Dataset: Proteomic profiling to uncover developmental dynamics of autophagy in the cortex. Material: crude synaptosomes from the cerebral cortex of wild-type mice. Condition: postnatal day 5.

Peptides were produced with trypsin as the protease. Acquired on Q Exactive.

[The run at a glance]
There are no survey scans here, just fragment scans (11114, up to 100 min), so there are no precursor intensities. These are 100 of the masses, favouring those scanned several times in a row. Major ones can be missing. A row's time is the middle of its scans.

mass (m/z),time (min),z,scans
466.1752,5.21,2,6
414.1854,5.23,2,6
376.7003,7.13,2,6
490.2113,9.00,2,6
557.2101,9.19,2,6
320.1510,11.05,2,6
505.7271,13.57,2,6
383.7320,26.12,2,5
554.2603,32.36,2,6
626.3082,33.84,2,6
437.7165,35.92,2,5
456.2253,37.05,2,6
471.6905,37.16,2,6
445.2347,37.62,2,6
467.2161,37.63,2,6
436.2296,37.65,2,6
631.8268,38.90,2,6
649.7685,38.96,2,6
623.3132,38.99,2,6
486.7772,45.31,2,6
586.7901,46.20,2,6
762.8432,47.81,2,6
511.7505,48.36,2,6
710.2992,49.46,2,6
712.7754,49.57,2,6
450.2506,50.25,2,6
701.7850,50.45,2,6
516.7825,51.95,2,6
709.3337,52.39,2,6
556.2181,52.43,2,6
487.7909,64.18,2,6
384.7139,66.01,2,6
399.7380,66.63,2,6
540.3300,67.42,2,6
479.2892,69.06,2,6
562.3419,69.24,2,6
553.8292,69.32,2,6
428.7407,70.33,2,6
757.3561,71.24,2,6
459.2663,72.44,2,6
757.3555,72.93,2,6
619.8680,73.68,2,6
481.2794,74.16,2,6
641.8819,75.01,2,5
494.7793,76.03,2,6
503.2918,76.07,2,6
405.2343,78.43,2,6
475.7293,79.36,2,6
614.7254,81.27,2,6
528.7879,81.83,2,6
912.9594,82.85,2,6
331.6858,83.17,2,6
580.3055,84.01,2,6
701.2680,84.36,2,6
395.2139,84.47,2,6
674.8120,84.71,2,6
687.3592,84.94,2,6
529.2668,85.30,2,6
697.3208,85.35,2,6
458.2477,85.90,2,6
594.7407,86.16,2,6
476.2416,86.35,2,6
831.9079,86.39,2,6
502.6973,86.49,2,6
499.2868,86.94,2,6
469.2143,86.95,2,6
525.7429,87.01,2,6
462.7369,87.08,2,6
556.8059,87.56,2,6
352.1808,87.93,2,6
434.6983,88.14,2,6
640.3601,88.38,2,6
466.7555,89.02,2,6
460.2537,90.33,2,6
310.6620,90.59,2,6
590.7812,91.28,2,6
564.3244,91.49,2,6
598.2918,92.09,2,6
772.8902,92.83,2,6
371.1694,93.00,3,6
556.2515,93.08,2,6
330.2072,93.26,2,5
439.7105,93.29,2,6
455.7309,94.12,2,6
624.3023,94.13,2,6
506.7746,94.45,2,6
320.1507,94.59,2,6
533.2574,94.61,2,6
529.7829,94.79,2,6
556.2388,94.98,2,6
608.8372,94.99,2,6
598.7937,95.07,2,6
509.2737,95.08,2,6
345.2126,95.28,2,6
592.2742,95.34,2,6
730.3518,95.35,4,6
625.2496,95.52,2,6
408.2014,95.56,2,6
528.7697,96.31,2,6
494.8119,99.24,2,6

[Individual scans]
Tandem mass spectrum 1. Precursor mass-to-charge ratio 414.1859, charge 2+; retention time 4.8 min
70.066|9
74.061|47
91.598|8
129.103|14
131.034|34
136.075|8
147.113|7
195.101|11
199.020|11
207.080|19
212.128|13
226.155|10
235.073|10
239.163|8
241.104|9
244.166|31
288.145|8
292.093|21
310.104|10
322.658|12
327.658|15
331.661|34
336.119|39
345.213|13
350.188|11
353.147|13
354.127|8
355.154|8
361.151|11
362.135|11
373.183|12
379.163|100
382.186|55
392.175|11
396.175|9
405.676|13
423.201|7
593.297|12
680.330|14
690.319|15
Peptide: M[Oxidation]STM[Oxidation]TPK (confident)
From: Transmembrane emp24 domain-containing protein 2 (Tmed2, Q9R0Q3)
Annotation: Imm-P 70.066, Imm-T 74.061, y1-H2O 129.103, y1 147.113, a2 207.080, y2-H2O 226.155, b2 235.073, y2 244.166, y5-H2O++ 288.145, y6-H2O++ 331.661, b3 336.119, y3 345.213, p-CH4SO++ 382.186, p-NH3++ 405.676, y5 593.297, y6 680.330

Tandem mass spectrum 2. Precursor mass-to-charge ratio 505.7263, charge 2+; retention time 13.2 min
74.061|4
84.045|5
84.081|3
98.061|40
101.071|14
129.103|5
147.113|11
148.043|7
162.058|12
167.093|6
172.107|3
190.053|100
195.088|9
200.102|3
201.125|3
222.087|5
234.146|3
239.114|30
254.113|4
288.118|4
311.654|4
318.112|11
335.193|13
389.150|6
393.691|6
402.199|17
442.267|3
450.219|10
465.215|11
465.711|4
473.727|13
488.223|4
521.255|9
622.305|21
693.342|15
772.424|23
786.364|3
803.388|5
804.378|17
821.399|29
Peptide: [Acetyl]-M[Oxidation]QATADSTK (confident)
From: Reticulon (Rtn1, A3QM89)
Annotation: Imm-T 74.061, Imm-Q-NH3 84.045, Imm-K-NH3 84.081, Imm-Q 101.071, y1-H2O 129.103, y1 147.113, a1 162.058, QA-CO internal 172.107, b1 190.053, QA internal 200.102, b2-CH4SO 254.113, TAD internal 288.118, y6++ 311.654, b2 318.112, y3 335.193, b3 389.150, y8-H2O++ 402.199, y4 450.219, p-CH4SO++ 473.727, y5 521.255, y6 622.305, y7 693.342, y8-H2O 803.388, y8-NH3 804.378, y8 821.399

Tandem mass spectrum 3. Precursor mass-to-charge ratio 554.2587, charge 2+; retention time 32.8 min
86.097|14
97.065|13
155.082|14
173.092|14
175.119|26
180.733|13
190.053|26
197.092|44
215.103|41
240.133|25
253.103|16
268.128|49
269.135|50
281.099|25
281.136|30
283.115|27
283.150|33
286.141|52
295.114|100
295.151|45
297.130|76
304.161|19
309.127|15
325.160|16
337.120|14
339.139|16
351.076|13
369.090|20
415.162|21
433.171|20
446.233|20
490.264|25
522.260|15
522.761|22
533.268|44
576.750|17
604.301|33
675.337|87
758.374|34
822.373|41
Peptide: [Acetyl]-ATAM[Oxidation]AASAAER (confident)
From: Protein rogdi homolog (Rogdi, Q3TDK6)
Annotation: TA-H2O internal 155.082, TA internal 173.092, y1 175.119, b2-H2O 197.092, b2 215.103, b3-H2O 268.128, b3 286.141, y2 304.161, b4-H2O 415.162, b4 433.171, y4 446.233, p-CH4SO++ 522.260, y5 533.268, y6 604.301, y7 675.337, y8-CH4SO 758.374, y8 822.373

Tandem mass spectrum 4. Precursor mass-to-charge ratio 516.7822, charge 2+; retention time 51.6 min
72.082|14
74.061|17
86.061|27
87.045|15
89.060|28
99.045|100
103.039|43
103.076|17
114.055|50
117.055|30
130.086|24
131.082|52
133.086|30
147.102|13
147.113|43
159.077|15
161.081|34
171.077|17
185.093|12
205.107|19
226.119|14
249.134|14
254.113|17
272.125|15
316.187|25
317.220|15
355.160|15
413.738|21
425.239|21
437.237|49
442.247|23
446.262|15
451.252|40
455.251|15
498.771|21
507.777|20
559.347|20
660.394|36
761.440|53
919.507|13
Peptide: [Acetyl]-AGTTTIEAVK (confident)
From: Tropomyosin 3, related sequence 7 (Tpm3-rs7, D3Z2H9)
Annotation: Imm-V 72.082, Imm-T 74.061, a1 86.061, b1 114.055, y1-NH3 130.086, GT-CO internal 131.082, y1 147.113, GT internal 159.077, b2 171.077, b3-H2O 254.113, b3 272.125, TTI internal 316.187, y3 317.220, b4-H2O 355.160, y4 446.262, y9-H2O++ 451.252, p-H2O++ 507.777, y5 559.347, y6 660.394, y7 761.440, y9 919.507

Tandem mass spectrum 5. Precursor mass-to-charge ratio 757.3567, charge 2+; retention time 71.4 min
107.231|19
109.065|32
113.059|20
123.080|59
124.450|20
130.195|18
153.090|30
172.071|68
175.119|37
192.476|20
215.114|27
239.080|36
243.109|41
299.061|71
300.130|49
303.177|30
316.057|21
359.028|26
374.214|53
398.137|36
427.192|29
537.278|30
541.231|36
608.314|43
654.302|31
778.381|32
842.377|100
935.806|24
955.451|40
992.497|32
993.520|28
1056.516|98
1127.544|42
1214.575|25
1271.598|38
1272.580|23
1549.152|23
Peptide: [Carbamyl]-AGAGSATLSM[Oxidation]AYAGAR (fairly confident)
From: Malate dehydrogenase, mitochondrial (Mdh2, P08249)
Annotation: b2 172.071, y1 175.119, a3 215.114, b3 243.109, b4 300.130, y3 303.177, y4 374.214, y5 537.278, b7-H2O 541.231, y6 608.314, y8-CH4SO 778.381, y8 842.377, y10 1056.516, y11 1127.544, y12 1214.575, y13 1271.598

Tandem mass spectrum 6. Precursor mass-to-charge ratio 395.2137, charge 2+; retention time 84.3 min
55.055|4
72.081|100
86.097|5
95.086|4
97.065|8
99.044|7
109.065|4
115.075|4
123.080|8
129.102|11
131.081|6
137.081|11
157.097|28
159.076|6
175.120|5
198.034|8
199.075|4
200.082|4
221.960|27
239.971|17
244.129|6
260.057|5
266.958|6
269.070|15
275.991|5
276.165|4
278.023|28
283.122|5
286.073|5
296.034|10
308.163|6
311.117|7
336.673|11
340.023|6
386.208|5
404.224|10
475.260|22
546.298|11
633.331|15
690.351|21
Peptide: VGSAAQTR (confident)
From: ATP synthase F(1) complex subunit alpha, mitochondrial (Atp5f1a, Q03265)
Annotation: Imm-V 72.081, a2 129.102, SA-CO internal 131.081, b2 157.097, SA internal 159.076, y1 175.120, b3 244.129, y2 276.165, y6-H2O++ 308.163, y7-H2O++ 336.673, y3 404.224, y4 475.260, y5 546.298, y6 633.331, y7 690.351

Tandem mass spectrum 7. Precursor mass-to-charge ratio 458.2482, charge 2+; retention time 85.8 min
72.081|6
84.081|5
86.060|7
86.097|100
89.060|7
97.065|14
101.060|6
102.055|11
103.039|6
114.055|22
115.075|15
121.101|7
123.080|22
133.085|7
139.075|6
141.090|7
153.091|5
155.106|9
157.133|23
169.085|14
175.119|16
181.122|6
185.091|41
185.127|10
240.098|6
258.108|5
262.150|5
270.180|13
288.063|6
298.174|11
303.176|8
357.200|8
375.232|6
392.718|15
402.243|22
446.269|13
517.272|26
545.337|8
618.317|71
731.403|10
Peptide: [Acetyl]-AALTDVQR (confident)
From: Dynactin subunit 3 (Dctn3, Q9Z0Y1)
Annotation: Imm-V 72.081, a1 86.060, Imm-L/I 86.097, b1 114.055, AL-CO internal 157.133, y1 175.119, b2 185.091, AL internal 185.127, a3 270.180, b3 298.174, y2 303.176, y6-H2O++ 357.200, y7-H2O++ 392.718, y3 402.243, y4 517.272, y5 618.317, y6 731.403

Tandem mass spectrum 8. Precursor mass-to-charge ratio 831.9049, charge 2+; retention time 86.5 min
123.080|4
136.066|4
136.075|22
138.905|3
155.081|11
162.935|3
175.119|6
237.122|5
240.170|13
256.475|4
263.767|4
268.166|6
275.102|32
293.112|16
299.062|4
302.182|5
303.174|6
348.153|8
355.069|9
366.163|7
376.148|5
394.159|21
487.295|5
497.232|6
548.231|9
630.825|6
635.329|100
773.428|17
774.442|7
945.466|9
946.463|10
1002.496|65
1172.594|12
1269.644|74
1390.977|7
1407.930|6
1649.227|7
Peptide: [Acetyl]-SYTPGIGGDSAQLAQR (confident)
From: Syntaxin-7 (Stx7, O70439)
Annotation: Imm-Y 136.075, PG internal 155.081, y1 175.119, PGI internal 268.166, b2-H2O 275.102, b2 293.112, y2 303.174, a3 366.163, b3-H2O 376.148, b3 394.159, y4 487.295, PGIGGD internal 497.232, b5 548.231, y13++ 635.329, y7 773.428, y9 945.466, y9 13C 946.463, y10 1002.496, y12 1172.594, y13 1269.644

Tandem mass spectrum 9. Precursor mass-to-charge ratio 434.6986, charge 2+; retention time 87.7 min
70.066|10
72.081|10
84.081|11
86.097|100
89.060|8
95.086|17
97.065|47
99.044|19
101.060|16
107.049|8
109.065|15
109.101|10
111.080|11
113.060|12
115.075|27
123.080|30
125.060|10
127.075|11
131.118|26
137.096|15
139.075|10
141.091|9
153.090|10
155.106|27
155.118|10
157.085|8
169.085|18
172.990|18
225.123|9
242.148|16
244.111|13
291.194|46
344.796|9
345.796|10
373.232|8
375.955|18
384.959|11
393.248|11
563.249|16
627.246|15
Peptide: LQGEM[Oxidation]M[Oxidation]K (tentative)
From: Vesicle-associated membrane protein-associated protein A (Vapa, Q9WV55), if the peptide is right
Annotation: Imm-K-NH3 84.081, Imm-L/I 86.097, b2-NH3 225.123, b2 242.148, y5-CH4SO 563.249, y5 627.246

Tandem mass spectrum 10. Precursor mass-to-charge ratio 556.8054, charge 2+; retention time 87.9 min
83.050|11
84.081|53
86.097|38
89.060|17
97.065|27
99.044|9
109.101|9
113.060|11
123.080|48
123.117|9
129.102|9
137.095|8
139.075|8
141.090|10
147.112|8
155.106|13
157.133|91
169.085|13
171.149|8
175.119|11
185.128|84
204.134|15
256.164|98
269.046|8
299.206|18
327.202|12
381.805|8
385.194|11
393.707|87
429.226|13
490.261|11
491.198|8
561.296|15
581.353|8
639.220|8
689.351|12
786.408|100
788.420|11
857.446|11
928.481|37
Peptide: AIAAPQAGANTK (confident)
From: Zinc finger C2HC domain-containing protein 1A (Zc2hc1a, Q8BJH1)
Annotation: Imm-K-NH3 84.081, Imm-L/I 86.097, y1-H2O 129.102, y1 147.112, a2 157.133, b2 185.128, b3 256.164, a4 299.206, b4 327.202, y8-NH3++ 385.194, y8++ 393.707, y9++ 429.226, y5 490.261, y6 561.296, y7 689.351, y8 786.408, y9 857.446, y10 928.481

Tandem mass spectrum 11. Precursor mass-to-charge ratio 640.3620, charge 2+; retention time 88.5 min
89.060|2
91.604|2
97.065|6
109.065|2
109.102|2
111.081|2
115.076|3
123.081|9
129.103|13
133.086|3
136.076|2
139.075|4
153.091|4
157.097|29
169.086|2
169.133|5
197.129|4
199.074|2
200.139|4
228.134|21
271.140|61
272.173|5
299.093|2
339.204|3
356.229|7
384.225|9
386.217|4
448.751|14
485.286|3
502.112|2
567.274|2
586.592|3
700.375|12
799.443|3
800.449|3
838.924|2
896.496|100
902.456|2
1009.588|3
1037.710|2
Peptide: [Carbamyl]-LNIPVSQVNPR (fairly confident)
From: Sodium/potassium-transporting ATPase subunit alpha-3 (Atp1a3, Q6PIC6) (or a close relative)
Annotation: a1 129.103, b1 157.097, PV-CO internal 169.133, PV internal 197.129, NI-CO internal 200.139, NI internal 228.134, b2 271.140, y2 272.173, a3 356.229, b3 384.225, y3 386.217, y8++ 448.751, y4 485.286, y6 700.375, y7 799.443, y8 896.496, y9 1009.588

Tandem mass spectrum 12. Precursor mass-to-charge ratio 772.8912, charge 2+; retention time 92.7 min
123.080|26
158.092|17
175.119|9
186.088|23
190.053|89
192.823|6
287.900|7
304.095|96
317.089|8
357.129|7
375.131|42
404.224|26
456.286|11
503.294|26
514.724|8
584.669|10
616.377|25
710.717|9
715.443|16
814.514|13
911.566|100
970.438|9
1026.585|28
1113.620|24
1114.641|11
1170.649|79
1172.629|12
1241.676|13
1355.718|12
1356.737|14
Peptide: [Acetyl]-M[Oxidation]NAGSDPVVIVSAAR (confident)
From: Acetyl-CoA acetyltransferase, cytosolic (Acat2, Q8CAY6)
Annotation: y1-NH3 158.092, y1 175.119, NA internal 186.088, b1 190.053, b2 304.095, b3 375.131, y4 404.224, y9++ 456.286, y5 503.294, y6 616.377, y7 715.443, y8 814.514, y9 911.566, y10 1026.585, y11 1113.620, y12 1170.649, y13 1241.676, y14 1355.718

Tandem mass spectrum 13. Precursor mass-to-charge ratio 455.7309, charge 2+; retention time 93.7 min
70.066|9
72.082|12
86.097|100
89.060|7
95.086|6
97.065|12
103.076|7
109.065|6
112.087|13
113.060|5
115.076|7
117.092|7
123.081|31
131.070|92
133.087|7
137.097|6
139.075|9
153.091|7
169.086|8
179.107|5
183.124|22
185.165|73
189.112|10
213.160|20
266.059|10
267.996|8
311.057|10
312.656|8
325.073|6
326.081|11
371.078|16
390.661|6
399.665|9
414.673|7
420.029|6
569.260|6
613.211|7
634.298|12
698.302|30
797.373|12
Peptide: IVEM[Oxidation]STSK (fairly confident)
From: Ptms protein (Ptms, Q66JR8) (or a close relative)
Annotation: Imm-V 72.082, Imm-L/I 86.097, a2 185.165, b2 213.160, y5 569.260, y6 698.302, y7 797.373

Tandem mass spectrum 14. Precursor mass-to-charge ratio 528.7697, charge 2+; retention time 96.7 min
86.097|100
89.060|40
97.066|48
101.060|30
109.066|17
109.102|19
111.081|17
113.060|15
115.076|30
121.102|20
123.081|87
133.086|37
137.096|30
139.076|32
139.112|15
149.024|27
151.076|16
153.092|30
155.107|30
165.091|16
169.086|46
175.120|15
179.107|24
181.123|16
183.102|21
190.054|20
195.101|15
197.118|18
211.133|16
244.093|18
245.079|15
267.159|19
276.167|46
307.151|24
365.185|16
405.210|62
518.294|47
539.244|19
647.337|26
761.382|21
Peptide: [Gln->pyro-Glu]-QALNEIETR (confident)
From: Syntaxin-1B (Stx1b, P61264)
Annotation: Imm-L/I 86.097, y1 175.120, y2 276.167, y3 405.210, y4 518.294, b5 539.244, y5 647.337, y6 761.382

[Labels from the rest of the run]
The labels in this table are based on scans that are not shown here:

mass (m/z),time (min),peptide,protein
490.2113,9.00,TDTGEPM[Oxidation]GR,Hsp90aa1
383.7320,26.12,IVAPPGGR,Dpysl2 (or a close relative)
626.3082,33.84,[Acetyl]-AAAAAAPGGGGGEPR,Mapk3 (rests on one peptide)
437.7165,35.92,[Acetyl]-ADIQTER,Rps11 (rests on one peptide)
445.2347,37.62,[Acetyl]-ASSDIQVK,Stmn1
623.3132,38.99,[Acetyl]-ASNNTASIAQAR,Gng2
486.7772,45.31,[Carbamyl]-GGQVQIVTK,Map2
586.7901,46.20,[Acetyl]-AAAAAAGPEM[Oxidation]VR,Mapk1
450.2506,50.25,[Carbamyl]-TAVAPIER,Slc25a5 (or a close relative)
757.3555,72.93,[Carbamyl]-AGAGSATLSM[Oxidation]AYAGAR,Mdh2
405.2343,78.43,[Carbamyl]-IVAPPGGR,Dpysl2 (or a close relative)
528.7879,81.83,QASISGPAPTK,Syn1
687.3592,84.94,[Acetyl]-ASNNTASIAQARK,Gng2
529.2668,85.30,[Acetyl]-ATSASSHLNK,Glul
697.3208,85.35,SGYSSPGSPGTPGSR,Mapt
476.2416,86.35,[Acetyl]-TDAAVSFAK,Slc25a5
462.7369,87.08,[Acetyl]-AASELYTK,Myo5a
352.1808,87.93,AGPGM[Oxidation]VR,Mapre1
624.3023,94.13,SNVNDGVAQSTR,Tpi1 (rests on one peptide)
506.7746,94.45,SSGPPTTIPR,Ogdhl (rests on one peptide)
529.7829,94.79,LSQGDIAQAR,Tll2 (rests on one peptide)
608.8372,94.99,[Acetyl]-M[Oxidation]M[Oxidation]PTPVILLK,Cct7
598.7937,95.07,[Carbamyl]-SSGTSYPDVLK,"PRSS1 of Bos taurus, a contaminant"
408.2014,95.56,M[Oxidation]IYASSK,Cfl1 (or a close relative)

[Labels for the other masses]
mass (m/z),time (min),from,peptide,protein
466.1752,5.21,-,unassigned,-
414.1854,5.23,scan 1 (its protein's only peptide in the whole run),M[Oxidation]STM[Oxidation]TPK,Tmed2 (rests on one peptide)
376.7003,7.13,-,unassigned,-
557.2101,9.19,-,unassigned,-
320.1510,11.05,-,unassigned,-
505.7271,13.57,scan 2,[Acetyl]-M[Oxidation]QATADSTK,Rtn1
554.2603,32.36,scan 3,[Acetyl]-ATAM[Oxidation]AASAAER,Rogdi
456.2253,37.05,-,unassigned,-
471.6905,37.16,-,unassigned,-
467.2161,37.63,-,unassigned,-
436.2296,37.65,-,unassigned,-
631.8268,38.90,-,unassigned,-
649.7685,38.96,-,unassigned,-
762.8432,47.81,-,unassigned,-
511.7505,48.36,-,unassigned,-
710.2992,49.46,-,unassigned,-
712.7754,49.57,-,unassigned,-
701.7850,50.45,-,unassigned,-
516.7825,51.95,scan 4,[Acetyl]-AGTTTIEAVK,Tpm3-rs7
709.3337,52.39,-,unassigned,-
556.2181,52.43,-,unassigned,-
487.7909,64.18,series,"likely an ethoxylated polymer, one of a series with steps of C2H4O",-
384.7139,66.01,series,"likely an ethoxylated polymer, one of a series with steps of C2H4O",-
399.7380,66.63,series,"likely an ethoxylated polymer, one of a series with steps of C2H4O",-
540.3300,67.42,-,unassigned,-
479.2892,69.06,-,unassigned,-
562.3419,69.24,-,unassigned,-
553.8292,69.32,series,"likely an ethoxylated polymer, one of a series with steps of C2H4O",-
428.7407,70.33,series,"likely an ethoxylated polymer, one of a series with steps of C2H4O",-
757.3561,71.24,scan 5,[Carbamyl]-AGAGSATLSM[Oxidation]AYAGAR,Mdh2
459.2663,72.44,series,"likely an ethoxylated polymer, one of a series with steps of C2H4O",-
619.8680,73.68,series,"likely an ethoxylated polymer, one of a series with steps of C2H4O",-
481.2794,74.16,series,"likely an ethoxylated polymer, one of a series with steps of C2H4O",-
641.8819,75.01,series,"likely an ethoxylated polymer, one of a series with steps of C2H4O",-
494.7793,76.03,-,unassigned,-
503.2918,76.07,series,"likely an ethoxylated polymer, one of a series with steps of C2H4O",-
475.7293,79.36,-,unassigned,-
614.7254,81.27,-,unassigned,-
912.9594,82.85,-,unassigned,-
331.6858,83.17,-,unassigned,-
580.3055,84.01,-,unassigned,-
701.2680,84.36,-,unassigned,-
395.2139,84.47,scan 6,VGSAAQTR,Atp5f1a
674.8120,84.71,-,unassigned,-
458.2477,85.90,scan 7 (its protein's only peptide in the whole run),[Acetyl]-AALTDVQR,Dctn3 (rests on one peptide)
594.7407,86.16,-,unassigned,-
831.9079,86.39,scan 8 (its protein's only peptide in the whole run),[Acetyl]-SYTPGIGGDSAQLAQR,Stx7 (rests on one peptide)
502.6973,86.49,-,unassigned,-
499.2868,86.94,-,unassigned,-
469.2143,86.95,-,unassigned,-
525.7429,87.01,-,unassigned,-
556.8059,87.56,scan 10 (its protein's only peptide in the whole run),AIAAPQAGANTK,Zc2hc1a (rests on one peptide)
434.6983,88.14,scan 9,LQGEM[Oxidation]M[Oxidation]K (uncertain),"Vapa, if the peptide is right"
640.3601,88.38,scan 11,[Carbamyl]-LNIPVSQVNPR,Atp1a3 (or a close relative)
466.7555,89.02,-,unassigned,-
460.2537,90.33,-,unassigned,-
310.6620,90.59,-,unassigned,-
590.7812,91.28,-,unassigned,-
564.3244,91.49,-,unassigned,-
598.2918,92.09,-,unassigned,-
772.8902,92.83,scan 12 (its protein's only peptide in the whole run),[Acetyl]-M[Oxidation]NAGSDPVVIVSAAR,Acat2 (rests on one peptide)
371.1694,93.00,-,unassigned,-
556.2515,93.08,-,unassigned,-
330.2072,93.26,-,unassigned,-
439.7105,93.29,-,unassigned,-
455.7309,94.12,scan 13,IVEM[Oxidation]STSK,Ptms (or a close relative)
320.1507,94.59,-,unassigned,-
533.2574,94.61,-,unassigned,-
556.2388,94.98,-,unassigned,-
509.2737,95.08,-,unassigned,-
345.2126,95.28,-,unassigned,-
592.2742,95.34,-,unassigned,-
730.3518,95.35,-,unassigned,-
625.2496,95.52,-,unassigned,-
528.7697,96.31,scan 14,[Gln->pyro-Glu]-QALNEIETR,Stx1b
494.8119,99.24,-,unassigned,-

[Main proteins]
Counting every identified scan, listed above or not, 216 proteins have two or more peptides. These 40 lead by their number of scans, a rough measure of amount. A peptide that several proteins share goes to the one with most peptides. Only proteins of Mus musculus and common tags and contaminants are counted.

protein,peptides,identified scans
"Actin, cytoplasmic 2 (Actg1, P63260) (or a close relative)",13,80
"Tubulin beta-5 chain (Tubb5, P99024)",8,70
"Tubulin alpha-1A chain (Tuba1a, P68369) (or a close relative)",10,50
"Dihydropyrimidinase-related protein 2 (Dpysl2, A0AAQ4VMY7)",11,48
"Cofilin-1 (Cfl1, P18760)",8,36
"ATP synthase F(1) complex subunit alpha, mitochondrial (Atp5f1a, Q03265)",13,33
"Stathmin (Stmn1, P54227)",11,33
"Cytoplasmic dynein 1 heavy chain 1 (Dync1h1, Q9JHU4)",9,31
"Microtubule-associated protein 1B (Map1b, P14873)",11,30
"Dihydropyrimidinase-related protein 5 (Dpysl5, Q9EQF6)",7,30
"Microtubule-associated protein 2 (Map2, P20357)",4,29
"ADP/ATP translocase 2 (Slc25a5, P51881)",7,28
"14-3-3 protein gamma (Ywhag, P61982)",9,27
"Synapsin-1 (Syn1, O88935)",6,25
"Serine protease 1 (PRSS1, P00760, Bos taurus), a common contaminant",5,25
"Sodium/potassium-transporting ATPase subunit alpha-3 (Atp1a3, Q6PIC6)",13,22
"Elongation factor 1-alpha 1 (Eef1a1, P10126)",6,22
"Heterogeneous nuclear ribonucleoprotein M (Hnrnpm, Q9D0E1)",10,19
"Large ribosomal subunit protein eL29 (Rpl29, P47915)",2,19
"Guanine nucleotide-binding protein G(I)/G(S)/G(O) subunit gamma-2 (Gng2, P63213)",2,18
"Malate dehydrogenase, mitochondrial (Mdh2, P08249)",6,17
"Heat shock protein HSP 90-alpha (Hsp90aa1, P07901)",4,17
"Microtubule-associated protein tau (Mapt, P10637)",4,16
"Neurotrimin (Ntm, Q99PJ0)",6,15
"Microtubule-associated protein 4 (Map4, P27546)",6,14
"Prohibitin-2 (Phb2, O35129)",5,14
"ATP synthase peripheral stalk subunit OSCP, mitochondrial (Atp5po, Q9DB20)",3,14
"Heat shock cognate 71 kDa protein (Hspa8, P63017)",6,13
"NADH dehydrogenase [ubiquinone] iron-sulfur protein 7, mitochondrial (Ndufs7, Q9DC70)",4,13
"Reticulon (Rtn1, A3QM89)",2,13
"ATP synthase F(1) complex catalytic subunit beta, mitochondrial (Atp5f1b, P56480)",7,12
"60 kDa heat shock protein, mitochondrial (Hspd1, P63038)",5,12
"T-complex protein 1 subunit delta (Cct4, P80315)",5,12
"Solute carrier family 25 member 3 (Slc25a3, Q8VEM8)",3,12
"Ubiquitin-conjugating enzyme E2 variant 1 (Ube2v1, Q9CZY3)",2,12
"Dihydropyrimidinase-related protein 4 (Dpysl4, O35098)",2,12
"Ptms protein (Ptms, Q66JR8)",2,12
"ATPase inhibitor, mitochondrial (Atp5if1, O35143)",8,11
"Hexokinase-1 (Hk1, P17710)",8,11
"Succinate--CoA ligase [ADP-forming] subunit beta, mitochondrial (Sucla2, Q9Z2I9)",5,11